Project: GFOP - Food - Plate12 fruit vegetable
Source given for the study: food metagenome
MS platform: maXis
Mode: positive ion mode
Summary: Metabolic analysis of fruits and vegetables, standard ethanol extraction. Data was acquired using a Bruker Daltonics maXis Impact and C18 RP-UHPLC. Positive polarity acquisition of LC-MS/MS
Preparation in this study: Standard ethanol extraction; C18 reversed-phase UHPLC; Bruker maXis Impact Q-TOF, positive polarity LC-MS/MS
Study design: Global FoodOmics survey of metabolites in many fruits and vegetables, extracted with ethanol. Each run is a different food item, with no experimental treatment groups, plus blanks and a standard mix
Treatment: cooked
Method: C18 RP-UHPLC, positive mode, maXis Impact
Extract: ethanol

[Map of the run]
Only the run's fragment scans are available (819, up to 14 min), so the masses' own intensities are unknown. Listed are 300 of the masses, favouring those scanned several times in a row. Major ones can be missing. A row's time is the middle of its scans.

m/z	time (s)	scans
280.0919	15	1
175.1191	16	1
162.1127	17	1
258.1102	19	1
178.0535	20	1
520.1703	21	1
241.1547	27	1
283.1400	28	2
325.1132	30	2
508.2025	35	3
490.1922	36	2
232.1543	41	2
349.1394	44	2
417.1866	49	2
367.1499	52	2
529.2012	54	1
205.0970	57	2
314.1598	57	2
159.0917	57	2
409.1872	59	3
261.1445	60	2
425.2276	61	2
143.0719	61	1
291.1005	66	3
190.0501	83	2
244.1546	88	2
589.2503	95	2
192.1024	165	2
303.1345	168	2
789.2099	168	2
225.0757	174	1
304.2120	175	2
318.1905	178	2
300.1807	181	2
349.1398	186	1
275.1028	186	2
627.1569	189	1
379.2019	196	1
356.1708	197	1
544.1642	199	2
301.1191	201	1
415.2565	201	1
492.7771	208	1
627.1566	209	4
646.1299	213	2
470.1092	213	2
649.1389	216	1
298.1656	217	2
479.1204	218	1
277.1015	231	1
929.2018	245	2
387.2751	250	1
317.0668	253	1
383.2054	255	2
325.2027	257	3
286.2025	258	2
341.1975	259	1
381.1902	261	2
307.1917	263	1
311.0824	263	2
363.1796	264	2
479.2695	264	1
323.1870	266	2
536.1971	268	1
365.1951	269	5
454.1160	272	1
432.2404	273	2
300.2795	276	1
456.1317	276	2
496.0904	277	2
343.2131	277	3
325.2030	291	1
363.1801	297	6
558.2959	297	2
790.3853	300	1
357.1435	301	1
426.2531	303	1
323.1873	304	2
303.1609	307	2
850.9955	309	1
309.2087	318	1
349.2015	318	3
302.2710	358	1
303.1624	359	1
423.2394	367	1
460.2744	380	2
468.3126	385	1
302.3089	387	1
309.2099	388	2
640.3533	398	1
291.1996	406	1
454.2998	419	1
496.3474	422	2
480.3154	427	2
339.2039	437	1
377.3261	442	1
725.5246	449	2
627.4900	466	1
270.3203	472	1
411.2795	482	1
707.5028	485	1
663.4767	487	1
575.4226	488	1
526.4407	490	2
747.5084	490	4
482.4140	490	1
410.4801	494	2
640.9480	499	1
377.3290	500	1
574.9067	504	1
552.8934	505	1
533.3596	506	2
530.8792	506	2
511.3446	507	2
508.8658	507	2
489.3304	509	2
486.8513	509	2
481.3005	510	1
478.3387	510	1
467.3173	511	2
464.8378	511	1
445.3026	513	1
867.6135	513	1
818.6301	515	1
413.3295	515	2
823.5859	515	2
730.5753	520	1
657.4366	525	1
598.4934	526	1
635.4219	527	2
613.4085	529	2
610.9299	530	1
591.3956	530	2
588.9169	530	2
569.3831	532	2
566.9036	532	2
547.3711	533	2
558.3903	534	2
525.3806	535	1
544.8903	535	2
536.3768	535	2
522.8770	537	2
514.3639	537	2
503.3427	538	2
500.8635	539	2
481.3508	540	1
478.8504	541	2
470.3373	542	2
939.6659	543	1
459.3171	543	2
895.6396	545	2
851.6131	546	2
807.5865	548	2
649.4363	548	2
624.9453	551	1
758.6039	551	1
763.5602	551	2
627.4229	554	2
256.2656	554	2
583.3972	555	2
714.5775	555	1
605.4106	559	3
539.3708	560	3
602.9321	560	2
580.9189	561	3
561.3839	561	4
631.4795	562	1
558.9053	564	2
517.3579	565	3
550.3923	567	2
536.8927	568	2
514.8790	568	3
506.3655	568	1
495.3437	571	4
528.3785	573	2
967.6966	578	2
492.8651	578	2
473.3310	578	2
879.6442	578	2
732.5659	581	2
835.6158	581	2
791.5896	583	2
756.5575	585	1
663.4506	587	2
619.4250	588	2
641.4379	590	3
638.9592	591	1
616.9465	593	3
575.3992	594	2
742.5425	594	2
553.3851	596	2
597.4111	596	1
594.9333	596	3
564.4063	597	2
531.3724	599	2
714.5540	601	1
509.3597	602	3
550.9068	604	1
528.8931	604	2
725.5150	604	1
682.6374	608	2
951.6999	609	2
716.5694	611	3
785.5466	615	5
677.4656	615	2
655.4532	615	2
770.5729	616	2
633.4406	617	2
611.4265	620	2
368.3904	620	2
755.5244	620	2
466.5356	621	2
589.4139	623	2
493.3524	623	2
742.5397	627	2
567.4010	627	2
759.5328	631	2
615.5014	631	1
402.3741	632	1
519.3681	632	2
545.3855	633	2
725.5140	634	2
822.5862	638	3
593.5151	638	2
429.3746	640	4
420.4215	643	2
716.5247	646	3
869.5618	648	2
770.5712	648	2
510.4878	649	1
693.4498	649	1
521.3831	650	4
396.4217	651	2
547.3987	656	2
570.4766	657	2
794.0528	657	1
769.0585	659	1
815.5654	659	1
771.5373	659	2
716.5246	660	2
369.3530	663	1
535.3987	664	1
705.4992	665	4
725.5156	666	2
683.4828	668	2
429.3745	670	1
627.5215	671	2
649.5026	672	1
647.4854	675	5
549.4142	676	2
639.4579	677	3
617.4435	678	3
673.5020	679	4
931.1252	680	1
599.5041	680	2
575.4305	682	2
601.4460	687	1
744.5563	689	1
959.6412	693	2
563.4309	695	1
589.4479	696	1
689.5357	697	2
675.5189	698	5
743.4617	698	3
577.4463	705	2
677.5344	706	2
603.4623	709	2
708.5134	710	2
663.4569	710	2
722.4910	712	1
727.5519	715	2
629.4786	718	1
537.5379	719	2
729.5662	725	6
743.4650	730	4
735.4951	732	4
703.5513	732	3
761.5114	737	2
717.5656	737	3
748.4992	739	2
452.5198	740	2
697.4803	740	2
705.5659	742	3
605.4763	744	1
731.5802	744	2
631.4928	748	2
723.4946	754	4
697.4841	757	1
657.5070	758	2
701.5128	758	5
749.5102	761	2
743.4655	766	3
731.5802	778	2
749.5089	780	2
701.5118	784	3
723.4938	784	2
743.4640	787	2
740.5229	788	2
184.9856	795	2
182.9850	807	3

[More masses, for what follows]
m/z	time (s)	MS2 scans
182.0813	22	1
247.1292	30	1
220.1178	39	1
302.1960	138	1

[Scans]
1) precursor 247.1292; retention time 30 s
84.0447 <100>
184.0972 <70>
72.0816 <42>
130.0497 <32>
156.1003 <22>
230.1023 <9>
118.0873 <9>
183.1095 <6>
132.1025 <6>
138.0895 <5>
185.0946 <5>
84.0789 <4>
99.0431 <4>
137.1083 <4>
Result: [M+H]+ of C10H18N2O5; best candidate, uncertain: gamma-glutamylvaline, CC(C)C(NC(=O)CCC(N)C(=O)O)C(=O)O. Class: Carboxylic acids and derivatives.
Fragment ions: 230.1023 C10H16NO5+; 184.0972 C9H14NO3+; 137.1083 C8H13N2+; 132.1025 C6H14NO2+; 130.0497 C5H8NO3+; 118.0873 C5H12NO2+; 99.0431 C5H7O2+; 84.0447 C4H6NO+; 72.0816 C4H10N+
Chance of each structure for C10H18N2O5 [M+H]+: gamma-glutamylvaline, CC(C)C(NC(=O)CCC(N)C(=O)O)C(=O)O 56%; 2-amino-5-[[(1S)-1-carboxybutyl]amino]-5-oxopentanoic acid, CCCC(NC(=O)CCC(N)C(=O)O)C(=O)O 4%; H-glu-val-oh, CC(C)C(NC(=O)C(N)CCC(=O)O)C(=O)O 3%; not listed 37%

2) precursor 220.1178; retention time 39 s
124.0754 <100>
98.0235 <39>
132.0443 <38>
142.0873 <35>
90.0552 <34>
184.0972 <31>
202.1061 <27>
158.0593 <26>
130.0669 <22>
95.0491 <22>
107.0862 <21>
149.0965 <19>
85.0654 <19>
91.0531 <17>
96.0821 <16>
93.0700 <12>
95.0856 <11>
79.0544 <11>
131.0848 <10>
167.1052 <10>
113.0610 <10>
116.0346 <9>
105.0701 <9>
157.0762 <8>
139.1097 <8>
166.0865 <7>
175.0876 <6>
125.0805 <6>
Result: Likely pantothenic acid, CC(C)(CO)C(O)C(=O)NCCC(=O)O (C9H17NO5, [M+H]+).
Fragment ions: 202.1061 C9H16NO4+; 184.0972 C9H14NO3+; 166.0865 C9H12NO2+; 142.0873 C7H12NO2+; 132.0443 C8H6NO+; 124.0754 C7H10NO+; 116.0346 C4H6NO3+ (piece *C(=O)NCCC(=O)O); 107.0862 C8H11+; 105.0701 C8H9+; 98.0235 C4H4NO2+; 95.0856 C7H11+; 95.0491 C6H7O+; 93.0700 C7H9+; 90.0552 C3H8NO2+; 85.0654 C5H9O+; 79.0544 C6H7+
Chance of each structure for C9H17NO5 [M+H]+: pantothenic acid, CC(C)(CO)C(O)C(=O)NCCC(=O)O 78%; 3-[(3,5-dihydroxy-3-methylpentanoyl)amino]propanoic acid, CC(O)(CCO)CC(=O)NCCC(=O)O 3%; not listed 19%

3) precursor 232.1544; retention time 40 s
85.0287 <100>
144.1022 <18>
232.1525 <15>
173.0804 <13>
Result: [M+H]+ of CAR 4:0, C11H21NO4; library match, given at the level the spectrum supports. Belongs to acylcarnitine.
Fragment ions: 232.1525 precursor; 173.0804 C8H13O4+; 144.1022 C7H14NO2+; 85.0287 C4H5O2+

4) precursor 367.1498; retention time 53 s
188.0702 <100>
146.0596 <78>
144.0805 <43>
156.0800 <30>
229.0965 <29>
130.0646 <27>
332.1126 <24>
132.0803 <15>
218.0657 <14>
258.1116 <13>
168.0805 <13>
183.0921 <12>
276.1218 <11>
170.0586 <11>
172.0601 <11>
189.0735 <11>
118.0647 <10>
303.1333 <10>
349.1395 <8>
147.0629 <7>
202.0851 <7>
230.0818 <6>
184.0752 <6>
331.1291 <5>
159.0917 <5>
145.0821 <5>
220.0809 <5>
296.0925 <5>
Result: 1-beta-D-Glucopyranosyl-L-tryptophan, C17H22N2O7, [M+H]+, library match (level 2). SMILES C1(O)C(CO)OC(n2cc(CC(N)C(=O)O)c3ccccc32)C(O)C1O. Class: Nucleosides, nucleotides, and analogues > Nucleoside and nucleotide analogues.
Fragment ions: 332.1126 C17H18NO6+; 303.1333 C16H19N2O4+; 276.1218 C15H18NO4+; 258.1116 C15H16NO3+; 230.0818 C13H12NO3+; 229.0965 C13H13N2O2+; 220.0809 C8H14NO6+; 218.0657 C8H12NO6+; 202.0851 C12H12NO2+; 188.0702 C11H10NO2+; 184.0752 C12H10NO+; 183.0921 C12H11N2+; 172.0601 C7H10NO4+; 168.0805 C12H10N+; 159.0917 C10H11N2+ tryptophan immonium; 156.0800 C11H10N+; 146.0596 C9H8NO+; 144.0805 C10H10N+; 132.0803 C9H10N+; 130.0646 C9H8N+ indolylmethyl (quinolinium); 118.0647 C8H8N+

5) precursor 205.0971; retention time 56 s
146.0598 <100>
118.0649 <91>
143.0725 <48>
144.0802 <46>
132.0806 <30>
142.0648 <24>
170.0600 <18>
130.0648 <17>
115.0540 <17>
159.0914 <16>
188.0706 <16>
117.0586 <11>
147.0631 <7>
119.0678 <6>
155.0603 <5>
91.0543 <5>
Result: Level 2: Tryptophan | C11H12N2O2 | [M+H]+ | NC(Cc1c[nH]c2ccccc12)C(=O)O. Compound class: Organoheterocyclic compounds > Indoles and derivatives.
Fragment ions: 188.0706 C11H10NO2+; 170.0600 C11H8NO+; 159.0914 C10H11N2+ tryptophan immonium; 146.0598 C9H8NO+; 144.0802 C10H10N+; 143.0725 C10H9N+•; 142.0648 C10H8N+; 132.0806 C9H10N+ (piece *Cc1c[nH]c2ccccc12); 130.0648 C9H8N+ indolylmethyl (quinolinium); 118.0649 C8H8N+ (piece *c1c[nH]c2ccccc12); 115.0540 C9H7+; 91.0543 C7H7+

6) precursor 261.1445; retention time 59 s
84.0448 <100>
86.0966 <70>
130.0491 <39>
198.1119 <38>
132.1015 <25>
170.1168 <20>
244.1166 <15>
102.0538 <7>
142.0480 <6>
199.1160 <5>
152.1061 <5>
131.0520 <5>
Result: Neutral formula C11H20N2O5 ([M+H]+); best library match gamma-Glutamylleucine, SMILES CC(C)CC(NC(=O)CCC(N)C(=O)O)C(=O)O. No standard was run, so an isomer is possible. Belongs to Carboxylic acids and derivatives.
Fragment ions: 198.1119 C10H16NO3+; 170.1168 C9H16NO2+; 152.1061 C9H14NO+; 132.1015 C6H14NO2+; 130.0491 C5H8NO3+; 86.0966 C5H12N+; 84.0448 C4H6NO+

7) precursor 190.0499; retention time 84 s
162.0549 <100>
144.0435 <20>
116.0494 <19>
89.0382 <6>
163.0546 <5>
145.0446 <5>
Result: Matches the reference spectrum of Kynurenic acid. Formula C10H7NO3, ion [M+H]+, structure O=C(O)c1cc(=O)c2ccccc2[nH]1. The isomer 1-oxo-1,2-dihydroisoquinoline-3-carboxylic acid (O=C(O)c1cc2ccccc2c(=O)[nH]1) fits about as well. (Quinolines and derivatives).
Fragment ions: 162.0549 C9H8NO2+; 144.0435 C9H6NO+; 116.0494 C8H6N+; 89.0382 C7H5+

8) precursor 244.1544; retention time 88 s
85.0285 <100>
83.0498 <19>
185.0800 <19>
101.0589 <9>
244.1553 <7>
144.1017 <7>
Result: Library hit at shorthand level: CAR 5:1 | C12H22NO4 | [M]+. Compound class: acylcarnitine.
Fragment ions: 244.1553 precursor; 185.0800 C9H13O4+; 144.1017 C7H14NO2+; 101.0589 C5H9O2+; 85.0285 C4H5O2+; 83.0498 C5H7O+

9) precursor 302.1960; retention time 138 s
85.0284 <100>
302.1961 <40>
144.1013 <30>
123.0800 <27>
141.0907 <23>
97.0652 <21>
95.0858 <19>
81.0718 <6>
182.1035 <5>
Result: [M+H]+ of CAR 8:1;O, C15H27NO5 (rule-based lipid annotation).
Fragment ions: 302.1961 precursor; 182.1035 C6H16NO5+; 144.1013 C7H14NO2+; 141.0907 C8H13O2+; 123.0800 C8H11O+; 97.0652 C6H9O+; 95.0858 C7H11+; 85.0284 C4H5O2+

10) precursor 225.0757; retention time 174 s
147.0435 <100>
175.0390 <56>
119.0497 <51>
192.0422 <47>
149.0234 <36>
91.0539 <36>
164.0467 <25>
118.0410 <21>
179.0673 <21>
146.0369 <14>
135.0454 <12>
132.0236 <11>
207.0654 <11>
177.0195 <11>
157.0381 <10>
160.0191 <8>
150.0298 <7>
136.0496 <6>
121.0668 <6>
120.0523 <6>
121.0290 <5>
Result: Sinapic acid, C11H12O5, [M+H]+, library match (level 2). SMILES COc1cc(C=CC(=O)O)cc(OC)c1O. Class: Phenylpropanoids and polyketides > Cinnamic acids and derivatives.
Fragment ions: 207.0654 C11H11O4+; 192.0422 C10H8O4+•; 175.0390 C10H7O3+; 164.0467 C9H8O3+•; 149.0234 C8H5O3+; 147.0435 C9H7O2+ coumaroyl acylium; 146.0369 C9H6O2+•; 121.0290 C7H5O2+; 119.0497 C8H7O+; 118.0410 C8H6O+•; 91.0539 C7H7+ benzyl/tropylium

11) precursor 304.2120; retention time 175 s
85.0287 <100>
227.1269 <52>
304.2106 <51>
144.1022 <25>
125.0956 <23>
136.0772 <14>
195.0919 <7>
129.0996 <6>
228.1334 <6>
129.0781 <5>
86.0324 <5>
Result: [M+H]+ of CAR 8:0;O, C15H29NO5 (rule-based lipid annotation).
Fragment ions: 304.2106 precursor; 227.1269 C12H19O4+; 144.1022 C7H14NO2+; 125.0956 C8H13O+; 85.0287 C4H5O2+

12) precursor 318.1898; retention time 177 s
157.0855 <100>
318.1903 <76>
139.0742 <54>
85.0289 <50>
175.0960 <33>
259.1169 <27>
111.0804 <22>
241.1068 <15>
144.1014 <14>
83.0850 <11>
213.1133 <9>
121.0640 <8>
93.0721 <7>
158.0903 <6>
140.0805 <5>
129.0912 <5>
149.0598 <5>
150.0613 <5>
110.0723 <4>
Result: Lipid: CAR 8:1;O2 (C15H27NO6, [M+H]+). The places of the oxygens and of any double bond are not determined.
Fragment ions: 318.1903 precursor; 259.1169 C12H19O6+; 241.1068 C12H17O5+; 213.1133 C11H17O4+; 175.0960 C8H15O4+; 157.0855 C8H13O3+; 149.0598 C9H9O2+; 144.1014 C7H14NO2+; 129.0912 C7H13O2+; 121.0640 C8H9O+; 111.0804 C7H11O+; 85.0289 C4H5O2+; 83.0850 C6H11+

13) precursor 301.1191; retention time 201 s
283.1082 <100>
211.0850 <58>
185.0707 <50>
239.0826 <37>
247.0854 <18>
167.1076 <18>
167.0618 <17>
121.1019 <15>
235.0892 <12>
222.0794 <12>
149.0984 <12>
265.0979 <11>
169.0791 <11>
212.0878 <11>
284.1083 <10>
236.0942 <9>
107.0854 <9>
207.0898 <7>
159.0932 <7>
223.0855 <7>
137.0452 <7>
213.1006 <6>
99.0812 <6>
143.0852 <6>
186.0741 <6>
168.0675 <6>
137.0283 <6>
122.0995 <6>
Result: [M+H]+ of C16H16N2O4; best candidate, uncertain: 3,4,5-trihydroxy-1-(9H-pyrido[3,4-b]indol-1-yl)pentan-1-one, O=C(CC(O)C(O)CO)c1nccc2c1[nH]c1ccccc12. Class: Harmala alkaloids.
Fragment ions: 283.1082 C16H15N2O3+; 265.0979 C16H13N2O2+; 247.0854 C16H11N2O+; 239.0826 C14H11N2O2+; 223.0855 C14H11N2O+; 222.0794 C14H10N2O+•; 211.0850 C10H13NO4+•; 185.0707 C11H9N2O+; 143.0852 C11H11+; 121.1019 C9H13+; 107.0854 C8H11+; 99.0812 C6H11O+
Chance of each structure for C16H16N2O4 [M+H]+: 3,4,5-trihydroxy-1-(9H-pyrido[3,4-b]indol-1-yl)pentan-1-one, O=C(CC(O)C(O)CO)c1nccc2c1[nH]c1ccccc12 50%; not listed 50%

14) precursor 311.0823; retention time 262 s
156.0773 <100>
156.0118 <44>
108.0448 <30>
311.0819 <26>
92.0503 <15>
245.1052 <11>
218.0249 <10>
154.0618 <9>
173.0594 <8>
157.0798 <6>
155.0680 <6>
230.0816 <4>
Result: Likely Sulfadimethoxine, COc1cc(NS(=O)(=O)c2ccc(N)cc2)nc(OC)n1 (C12H14N4O4S, [M+H]+). Class: Benzene and substituted derivatives.
Fragment ions: 311.0819 precursor; 156.0773 C6H10N3O2+ (piece *Nc1cc(OC)nc(OC)n1); 156.0118 C6H6NO2S+ (piece *S(=O)(=O)c1ccc(N)cc1); 154.0618 C6H8N3O2+ (piece *Nc1cc(OC)nc(OC)n1); 108.0448 C6H6NO+; 92.0503 C6H6N+ (piece *c1ccc(N)cc1)
Chance of each structure for C12H14N4O4S [M+H]+: Sulfadimethoxine, COc1cc(NS(=O)(=O)c2ccc(N)cc2)nc(OC)n1 79%; sulphamoprine, COc1cc(OC)nc(NS(=O)(=O)c2ccc(N)cc2)n1 9%; Sulfadoxine, COc1ncnc(NS(=O)(=O)c2ccc(N)cc2)c1OC 5%; not listed 7%

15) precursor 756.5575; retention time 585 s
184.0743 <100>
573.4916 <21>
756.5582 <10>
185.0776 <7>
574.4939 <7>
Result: [M+H]+ of PC 34:3, C42H78NO8P (rule-based lipid annotation).
Fragment ions: 756.5582 precursor; 184.0743 C5H15NO4P+

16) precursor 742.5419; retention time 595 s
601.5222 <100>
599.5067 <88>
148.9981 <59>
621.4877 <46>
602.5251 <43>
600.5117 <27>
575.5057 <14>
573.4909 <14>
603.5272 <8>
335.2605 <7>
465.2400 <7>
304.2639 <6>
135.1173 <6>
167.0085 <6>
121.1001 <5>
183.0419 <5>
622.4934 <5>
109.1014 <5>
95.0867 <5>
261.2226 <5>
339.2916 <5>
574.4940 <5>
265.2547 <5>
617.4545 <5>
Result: Lipid: PE 36:3 (C41H76NO8P, [M+H]+).
Fragment ions: 617.4545 C34H66O7P+; 601.5222 C39H69O4+; 599.5067 C39H67O4+; 304.2639 C20H34NO+; 261.2226 C18H29O+; 183.0419 C5H12O5P+; 135.1173 C10H15+; 121.1001 C9H13+; 109.1014 C8H13+

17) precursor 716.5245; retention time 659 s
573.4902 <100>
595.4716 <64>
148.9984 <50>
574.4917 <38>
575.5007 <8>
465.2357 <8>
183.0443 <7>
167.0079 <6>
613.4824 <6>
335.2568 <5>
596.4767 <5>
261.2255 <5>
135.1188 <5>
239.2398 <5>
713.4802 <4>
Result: Tentatively CCC=CCC=CCC=CCCCCCCCC(=O)OC(COC(=O)CCCCCCCCCCCCCCC)COP(=O)(O)OCC or a related isomer (C39H71O8P, [M+NH4]+).
Fragment ions: 595.4716 C32H68O7P+; 575.5007 C37H67O4+; 573.4902 C37H65O4+; 335.2568 C21H35O3+; 183.0443 C12H7O2+

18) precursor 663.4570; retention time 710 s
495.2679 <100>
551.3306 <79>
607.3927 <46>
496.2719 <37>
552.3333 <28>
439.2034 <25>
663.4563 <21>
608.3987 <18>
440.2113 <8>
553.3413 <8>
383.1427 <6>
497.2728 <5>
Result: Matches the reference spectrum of Tris(2,4-di-tert-butylphenyl)phosphate. Formula C42H63O4P, ion [M+H]+, structure CC(C)(C)c1ccc(OP(=O)(Oc2ccc(C(C)(C)C)cc2C(C)(C)C)Oc2ccc(C(C)(C)C)cc2C(C)(C)C)c(C(C)(C)C)c1. Belongs to Organic acids and derivatives > Organic phosphoric acids and derivatives.
Fragment ions: 663.4563 precursor; 607.3927 C38H56O4P+; 551.3306 C34H48O4P+; 495.2679 C30H40O4P+; 439.2034 C26H32O4P+; 383.1427 C22H24O4P+

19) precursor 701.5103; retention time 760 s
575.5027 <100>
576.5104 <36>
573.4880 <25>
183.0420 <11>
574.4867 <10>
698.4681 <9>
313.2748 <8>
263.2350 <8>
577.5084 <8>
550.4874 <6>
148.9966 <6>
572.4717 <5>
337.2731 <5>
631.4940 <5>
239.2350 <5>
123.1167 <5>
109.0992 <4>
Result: Tentatively 1-palmitoyl-2-linoleoyl-glycero-3-phosphoethanol, CCCCCC=CCC=CCCCCCCCC(=O)OC(COC(=O)CCCCCCCCCCCCCCC)COP(=O)(O)OCC or a related isomer (C39H73O8P, [M+H]+). Class: Glycerophospholipids.
Fragment ions: 576.5104 C37H68O4+•; 575.5027 C37H67O4+; 573.4880 C37H65O4+; 337.2731 C21H37O3+; 313.2748 C19H37O3+; 183.0420 C5H12O5P+; 123.1167 C9H15+

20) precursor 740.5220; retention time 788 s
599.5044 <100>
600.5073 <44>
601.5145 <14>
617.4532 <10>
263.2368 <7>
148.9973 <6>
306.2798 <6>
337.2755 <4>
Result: Lipid: PE 36:4 (C41H74NO8P, [M+H]+).
Fragment ions: 617.4532 C34H66O7P+; 599.5044 C39H67O4+; 337.2755 C21H37O3+; 306.2798 C20H36NO+; 263.2368 C18H31O+

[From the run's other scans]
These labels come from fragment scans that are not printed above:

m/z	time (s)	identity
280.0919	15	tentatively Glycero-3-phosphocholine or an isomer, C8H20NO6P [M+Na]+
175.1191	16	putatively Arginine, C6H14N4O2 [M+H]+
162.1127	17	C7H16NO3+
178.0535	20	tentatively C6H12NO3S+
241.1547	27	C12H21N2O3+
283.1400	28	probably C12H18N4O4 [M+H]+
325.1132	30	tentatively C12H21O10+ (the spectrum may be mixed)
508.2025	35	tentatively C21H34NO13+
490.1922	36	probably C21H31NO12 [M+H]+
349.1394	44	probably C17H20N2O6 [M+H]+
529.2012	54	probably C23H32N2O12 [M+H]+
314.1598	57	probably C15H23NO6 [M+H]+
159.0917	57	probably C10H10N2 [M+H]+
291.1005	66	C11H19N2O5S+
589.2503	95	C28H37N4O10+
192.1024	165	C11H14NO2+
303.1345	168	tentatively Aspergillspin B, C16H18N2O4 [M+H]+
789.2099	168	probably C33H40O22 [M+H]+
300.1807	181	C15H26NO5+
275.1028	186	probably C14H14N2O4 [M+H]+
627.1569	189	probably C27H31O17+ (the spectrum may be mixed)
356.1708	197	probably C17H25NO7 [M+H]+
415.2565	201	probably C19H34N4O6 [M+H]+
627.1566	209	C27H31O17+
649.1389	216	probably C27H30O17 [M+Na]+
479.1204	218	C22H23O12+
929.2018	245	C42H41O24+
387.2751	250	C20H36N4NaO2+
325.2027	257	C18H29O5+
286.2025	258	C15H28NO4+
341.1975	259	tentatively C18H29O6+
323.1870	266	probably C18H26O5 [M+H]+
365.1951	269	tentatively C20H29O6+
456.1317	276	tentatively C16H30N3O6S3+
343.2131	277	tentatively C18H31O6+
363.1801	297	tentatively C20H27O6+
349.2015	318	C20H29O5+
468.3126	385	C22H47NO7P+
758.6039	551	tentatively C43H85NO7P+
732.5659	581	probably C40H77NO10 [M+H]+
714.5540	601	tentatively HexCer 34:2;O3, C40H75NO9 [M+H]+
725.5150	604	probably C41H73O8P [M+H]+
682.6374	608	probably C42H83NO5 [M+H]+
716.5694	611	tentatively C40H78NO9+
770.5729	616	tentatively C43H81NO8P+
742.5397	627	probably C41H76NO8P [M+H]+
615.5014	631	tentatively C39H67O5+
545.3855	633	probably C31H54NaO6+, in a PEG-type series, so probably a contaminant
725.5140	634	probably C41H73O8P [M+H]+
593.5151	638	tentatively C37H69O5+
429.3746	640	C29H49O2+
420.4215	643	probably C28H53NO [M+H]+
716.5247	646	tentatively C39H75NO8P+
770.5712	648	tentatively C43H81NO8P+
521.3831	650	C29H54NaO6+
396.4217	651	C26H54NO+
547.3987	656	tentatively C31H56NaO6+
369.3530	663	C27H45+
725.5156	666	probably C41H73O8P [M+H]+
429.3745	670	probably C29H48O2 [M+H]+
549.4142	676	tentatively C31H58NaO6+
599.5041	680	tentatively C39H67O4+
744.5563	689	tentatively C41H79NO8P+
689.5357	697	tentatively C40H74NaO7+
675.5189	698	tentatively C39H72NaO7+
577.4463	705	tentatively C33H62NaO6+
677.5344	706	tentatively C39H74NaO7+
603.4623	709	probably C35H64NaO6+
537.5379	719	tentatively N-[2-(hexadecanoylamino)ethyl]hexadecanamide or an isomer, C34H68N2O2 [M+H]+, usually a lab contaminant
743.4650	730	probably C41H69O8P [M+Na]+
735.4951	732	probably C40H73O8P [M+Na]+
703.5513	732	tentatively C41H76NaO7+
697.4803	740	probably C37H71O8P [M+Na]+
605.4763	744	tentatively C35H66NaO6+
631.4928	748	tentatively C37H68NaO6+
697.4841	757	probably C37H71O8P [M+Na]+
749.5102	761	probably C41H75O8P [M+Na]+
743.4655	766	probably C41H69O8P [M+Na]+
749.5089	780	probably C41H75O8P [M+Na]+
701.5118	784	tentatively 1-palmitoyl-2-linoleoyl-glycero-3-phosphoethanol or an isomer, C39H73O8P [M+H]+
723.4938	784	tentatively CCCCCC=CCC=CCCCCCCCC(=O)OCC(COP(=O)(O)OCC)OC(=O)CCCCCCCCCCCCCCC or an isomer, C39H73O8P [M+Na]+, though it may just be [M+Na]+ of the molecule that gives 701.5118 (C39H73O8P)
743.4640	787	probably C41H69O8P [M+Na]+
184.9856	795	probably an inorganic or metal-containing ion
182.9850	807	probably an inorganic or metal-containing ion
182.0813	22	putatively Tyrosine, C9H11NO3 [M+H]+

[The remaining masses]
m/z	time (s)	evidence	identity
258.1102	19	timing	probably [M+H]+ of the molecule that gives 280.0919 (tentatively Glycero-3-phosphocholine or an isomer)
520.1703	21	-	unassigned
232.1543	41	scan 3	putatively CAR 4:0, C11H21NO4 [M+H]+
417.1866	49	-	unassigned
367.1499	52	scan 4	putatively 1-beta-D-Glucopyranosyl-L-tryptophan, C17H22N2O7 [M+H]+
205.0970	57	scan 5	putatively Tryptophan, C11H12N2O2 [M+H]+
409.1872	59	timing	probably [2M+H]+ of the molecule that gives 205.0970 (putatively Tryptophan)
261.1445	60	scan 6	putatively gamma-Glutamylleucine or an isomer, C11H20N2O5 [M+H]+
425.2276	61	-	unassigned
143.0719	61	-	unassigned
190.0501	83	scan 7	putatively Kynurenic acid or an isomer, C10H7NO3 [M+H]+
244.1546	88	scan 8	putatively CAR 5:1, C12H22NO4 [M]+
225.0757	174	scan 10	putatively Sinapic acid, C11H12O5 [M+H]+
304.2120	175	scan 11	CAR 8:0;O, C15H29NO5 [M+H]+
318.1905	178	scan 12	CAR 8:1;O2, C15H27NO6 [M+H]+
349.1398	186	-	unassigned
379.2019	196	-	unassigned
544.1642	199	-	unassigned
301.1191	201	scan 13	tentatively 3,4,5-trihydroxy-1-(9H-pyrido[3,4-b]indol-1-yl)pentan-1-one, C16H16N2O4 [M+H]+
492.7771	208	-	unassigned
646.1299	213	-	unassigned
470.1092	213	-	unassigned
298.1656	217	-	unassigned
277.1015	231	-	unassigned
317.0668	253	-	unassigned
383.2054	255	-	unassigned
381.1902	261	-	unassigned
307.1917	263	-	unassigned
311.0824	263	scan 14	likely Sulfadimethoxine, C12H14N4O4S [M+H]+, often an added standard
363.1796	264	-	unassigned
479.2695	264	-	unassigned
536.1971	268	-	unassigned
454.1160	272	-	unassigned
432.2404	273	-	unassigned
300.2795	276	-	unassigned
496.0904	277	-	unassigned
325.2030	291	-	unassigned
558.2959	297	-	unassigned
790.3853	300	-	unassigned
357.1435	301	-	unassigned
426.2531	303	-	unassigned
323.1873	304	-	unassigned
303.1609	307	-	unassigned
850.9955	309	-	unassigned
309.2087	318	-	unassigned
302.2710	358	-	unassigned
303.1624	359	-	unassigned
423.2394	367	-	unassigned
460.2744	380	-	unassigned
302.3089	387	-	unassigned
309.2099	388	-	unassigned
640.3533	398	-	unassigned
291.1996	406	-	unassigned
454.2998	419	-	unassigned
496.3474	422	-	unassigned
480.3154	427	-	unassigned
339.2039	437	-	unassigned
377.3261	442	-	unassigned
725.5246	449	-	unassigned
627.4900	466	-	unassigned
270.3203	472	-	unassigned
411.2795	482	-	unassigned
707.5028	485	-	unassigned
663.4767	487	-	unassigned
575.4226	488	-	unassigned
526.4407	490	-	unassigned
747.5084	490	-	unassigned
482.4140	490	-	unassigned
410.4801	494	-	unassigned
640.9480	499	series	probably an ethoxylated polymer, one of a series with steps of C2H4O
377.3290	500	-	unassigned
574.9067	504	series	probably an ethoxylated polymer, one of a series with steps of C2H4O
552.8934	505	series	probably an ethoxylated polymer, one of a series with steps of C2H4O
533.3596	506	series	probably an ethoxylated polymer, one of a series with steps of C2H4O
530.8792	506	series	probably an ethoxylated polymer, one of a series with steps of C2H4O
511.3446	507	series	probably an ethoxylated polymer, one of a series with steps of C2H4O
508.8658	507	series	probably an ethoxylated polymer, one of a series with steps of C2H4O
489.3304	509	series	probably an ethoxylated polymer, one of a series with steps of C2H4O
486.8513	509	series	probably an ethoxylated polymer, one of a series with steps of C2H4O
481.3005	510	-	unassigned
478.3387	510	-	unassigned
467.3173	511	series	probably an ethoxylated polymer, one of a series with steps of C2H4O
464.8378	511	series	probably an ethoxylated polymer, one of a series with steps of C2H4O
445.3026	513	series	probably an ethoxylated polymer, one of a series with steps of C2H4O
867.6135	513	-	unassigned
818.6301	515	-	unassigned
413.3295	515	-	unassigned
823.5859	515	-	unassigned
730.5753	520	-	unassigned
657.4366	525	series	probably an ethoxylated polymer, one of a series with steps of C2H4O
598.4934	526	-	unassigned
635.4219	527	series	probably an ethoxylated polymer, one of a series with steps of C2H4O
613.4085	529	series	probably an ethoxylated polymer, one of a series with steps of C2H4O
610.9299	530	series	probably an ethoxylated polymer, one of a series with steps of C2H4O
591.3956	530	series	probably an ethoxylated polymer, one of a series with steps of C2H4O
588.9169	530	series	probably an ethoxylated polymer, one of a series with steps of C2H4O
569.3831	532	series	probably an ethoxylated polymer, one of a series with steps of C2H4O
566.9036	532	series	probably an ethoxylated polymer, one of a series with steps of C2H4O
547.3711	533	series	probably an ethoxylated polymer, one of a series with steps of C2H4O
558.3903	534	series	probably an ethoxylated polymer, one of a series with steps of C2H4O
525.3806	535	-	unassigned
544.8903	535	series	probably an ethoxylated polymer, one of a series with steps of C2H4O
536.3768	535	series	probably an ethoxylated polymer, one of a series with steps of C2H4O
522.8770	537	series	probably an ethoxylated polymer, one of a series with steps of C2H4O
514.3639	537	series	probably an ethoxylated polymer, one of a series with steps of C2H4O
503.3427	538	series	probably an ethoxylated polymer, one of a series with steps of C2H4O
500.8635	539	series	probably an ethoxylated polymer, one of a series with steps of C2H4O
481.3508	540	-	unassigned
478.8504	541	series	probably an ethoxylated polymer, one of a series with steps of C2H4O
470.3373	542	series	probably an ethoxylated polymer, one of a series with steps of C2H4O
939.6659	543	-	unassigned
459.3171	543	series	probably an ethoxylated polymer, one of a series with steps of C2H4O
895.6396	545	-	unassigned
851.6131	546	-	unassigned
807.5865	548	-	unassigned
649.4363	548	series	probably an ethoxylated polymer, one of a series with steps of C2H4O
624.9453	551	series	probably an ethoxylated polymer, one of a series with steps of C2H4O
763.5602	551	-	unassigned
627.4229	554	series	probably an ethoxylated polymer, one of a series with steps of C2H4O
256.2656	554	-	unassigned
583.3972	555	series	probably an ethoxylated polymer, one of a series with steps of C2H4O
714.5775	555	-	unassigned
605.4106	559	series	probably an ethoxylated polymer, one of a series with steps of C2H4O
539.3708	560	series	probably an ethoxylated polymer, one of a series with steps of C2H4O
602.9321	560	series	probably an ethoxylated polymer, one of a series with steps of C2H4O
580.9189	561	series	probably an ethoxylated polymer, one of a series with steps of C2H4O
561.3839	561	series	probably an ethoxylated polymer, one of a series with steps of C2H4O
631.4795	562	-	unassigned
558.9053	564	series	probably an ethoxylated polymer, one of a series with steps of C2H4O
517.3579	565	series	probably an ethoxylated polymer, one of a series with steps of C2H4O
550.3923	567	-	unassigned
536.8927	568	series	probably an ethoxylated polymer, one of a series with steps of C2H4O
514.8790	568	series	probably an ethoxylated polymer, one of a series with steps of C2H4O
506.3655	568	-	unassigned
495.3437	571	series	probably an ethoxylated polymer, one of a series with steps of C2H4O
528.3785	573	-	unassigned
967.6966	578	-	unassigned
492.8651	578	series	probably an ethoxylated polymer, one of a series with steps of C2H4O
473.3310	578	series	probably an ethoxylated polymer, one of a series with steps of C2H4O
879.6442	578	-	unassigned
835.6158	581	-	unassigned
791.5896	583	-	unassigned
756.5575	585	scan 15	PC 34:3, C42H78NO8P [M+H]+
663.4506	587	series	probably an ethoxylated polymer, one of a series with steps of C2H4O
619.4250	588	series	probably an ethoxylated polymer, one of a series with steps of C2H4O
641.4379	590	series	probably an ethoxylated polymer, one of a series with steps of C2H4O
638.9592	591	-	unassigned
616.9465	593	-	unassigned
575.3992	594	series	probably an ethoxylated polymer, one of a series with steps of C2H4O
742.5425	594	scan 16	PE 36:3, C41H76NO8P [M+H]+
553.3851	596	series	probably an ethoxylated polymer, one of a series with steps of C2H4O
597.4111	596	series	probably an ethoxylated polymer, one of a series with steps of C2H4O
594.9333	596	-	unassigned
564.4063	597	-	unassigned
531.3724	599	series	probably an ethoxylated polymer, one of a series with steps of C2H4O
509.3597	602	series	probably an ethoxylated polymer, one of a series with steps of C2H4O
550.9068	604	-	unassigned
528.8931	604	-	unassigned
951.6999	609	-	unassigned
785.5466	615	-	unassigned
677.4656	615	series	probably an ethoxylated polymer, one of a series with steps of C2H4O
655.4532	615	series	probably an ethoxylated polymer, one of a series with steps of C2H4O
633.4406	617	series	probably an ethoxylated polymer, one of a series with steps of C2H4O
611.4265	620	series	probably an ethoxylated polymer, one of a series with steps of C2H4O
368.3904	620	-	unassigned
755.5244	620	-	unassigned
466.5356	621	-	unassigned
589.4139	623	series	probably an ethoxylated polymer, one of a series with steps of C2H4O
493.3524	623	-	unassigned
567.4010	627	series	probably an ethoxylated polymer, one of a series with steps of C2H4O
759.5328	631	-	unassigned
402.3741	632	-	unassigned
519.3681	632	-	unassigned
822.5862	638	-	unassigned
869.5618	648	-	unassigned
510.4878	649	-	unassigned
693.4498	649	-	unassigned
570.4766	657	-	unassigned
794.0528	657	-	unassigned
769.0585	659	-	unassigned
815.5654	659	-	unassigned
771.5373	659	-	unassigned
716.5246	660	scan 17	tentatively CCC=CCC=CCC=CCCCCCCCC(=O)OC(COC(=O)CCCCCCCCCCCCCCC)COP(=O)(O)OCC or an isomer, C39H71O8P [M+NH4]+
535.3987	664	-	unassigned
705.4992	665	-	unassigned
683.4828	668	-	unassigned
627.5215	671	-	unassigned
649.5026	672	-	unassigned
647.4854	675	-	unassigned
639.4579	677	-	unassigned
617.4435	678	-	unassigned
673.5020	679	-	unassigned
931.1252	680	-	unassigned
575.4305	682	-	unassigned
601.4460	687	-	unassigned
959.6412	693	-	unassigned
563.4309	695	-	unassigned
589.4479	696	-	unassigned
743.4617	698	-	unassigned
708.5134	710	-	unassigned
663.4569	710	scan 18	putatively Tris(2,4-di-tert-butylphenyl)phosphate, C42H63O4P [M+H]+, usually a lab contaminant
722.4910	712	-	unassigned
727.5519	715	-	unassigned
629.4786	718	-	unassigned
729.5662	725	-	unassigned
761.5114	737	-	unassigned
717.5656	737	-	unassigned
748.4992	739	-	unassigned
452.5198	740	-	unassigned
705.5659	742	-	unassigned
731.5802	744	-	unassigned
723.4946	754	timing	probably [M+Na]+ of the molecule that gives 701.5128 (C39H73O8P)
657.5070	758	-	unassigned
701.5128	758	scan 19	tentatively 1-palmitoyl-2-linoleoyl-glycero-3-phosphoethanol or an isomer, C39H73O8P [M+H]+
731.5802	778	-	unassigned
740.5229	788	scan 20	PE 36:4, C41H74NO8P [M+H]+
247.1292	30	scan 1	tentatively gamma-glutamylvaline, C10H18N2O5 [M+H]+
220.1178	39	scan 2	likely pantothenic acid, C9H17NO5 [M+H]+
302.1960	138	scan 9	CAR 8:1;O, C15H27NO5 [M+H]+

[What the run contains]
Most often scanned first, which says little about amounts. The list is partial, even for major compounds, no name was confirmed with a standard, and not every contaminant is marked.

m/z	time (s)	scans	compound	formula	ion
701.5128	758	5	tentatively 1-palmitoyl-2-linoleoyl-glycero-3-phosphoethanol or an isomer	C39H73O8P	[M+H]+
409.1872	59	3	putatively Tryptophan	C11H12N2O2	probably [2M+H]+
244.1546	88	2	putatively CAR 5:1	C12H22NO4	[M]+
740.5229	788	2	PE 36:4	C41H74NO8P	[M+H]+
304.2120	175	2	CAR 8:0;O	C15H29NO5	[M+H]+
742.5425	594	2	PE 36:3	C41H76NO8P	[M+H]+
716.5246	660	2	tentatively CCC=CCC=CCC=CCCCCCCCC(=O)OC(COC(=O)CCCCCCCCCCCCCCC)COP(=O)(O)OCC or an isomer	C39H71O8P	[M+NH4]+
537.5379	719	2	tentatively N-[2-(hexadecanoylamino)ethyl]hexadecanamide or an isomer, usually a lab contaminant	C34H68N2O2	[M+H]+
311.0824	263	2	likely Sulfadimethoxine, often an added standard	C12H14N4O4S	[M+H]+
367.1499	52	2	putatively 1-beta-D-Glucopyranosyl-L-tryptophan	C17H22N2O7	[M+H]+
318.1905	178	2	CAR 8:1;O2	C15H27NO6	[M+H]+
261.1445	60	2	putatively gamma-Glutamylleucine or an isomer	C11H20N2O5	[M+H]+
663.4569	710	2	putatively Tris(2,4-di-tert-butylphenyl)phosphate, usually a lab contaminant	C42H63O4P	[M+H]+
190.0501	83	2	putatively Kynurenic acid or an isomer	C10H7NO3	[M+H]+
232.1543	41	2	putatively CAR 4:0	C11H21NO4	[M+H]+
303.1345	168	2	tentatively Aspergillspin B	C16H18N2O4	[M+H]+
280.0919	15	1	tentatively Glycero-3-phosphocholine or an isomer	C8H20NO6P	[M+Na]+
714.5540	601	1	tentatively HexCer 34:2;O3	C40H75NO9	[M+H]+
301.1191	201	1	tentatively 3,4,5-trihydroxy-1-(9H-pyrido[3,4-b]indol-1-yl)pentan-1-one	C16H16N2O4	[M+H]+
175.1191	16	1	putatively Arginine	C6H14N4O2	[M+H]+
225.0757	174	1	putatively Sinapic acid	C11H12O5	[M+H]+
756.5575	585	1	PC 34:3	C42H78NO8P	[M+H]+
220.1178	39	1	likely pantothenic acid	C9H17NO5	[M+H]+
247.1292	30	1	tentatively gamma-glutamylvaline	C10H18N2O5	[M+H]+
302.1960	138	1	CAR 8:1;O	C15H27NO5	[M+H]+
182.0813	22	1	putatively Tyrosine	C9H11NO3	[M+H]+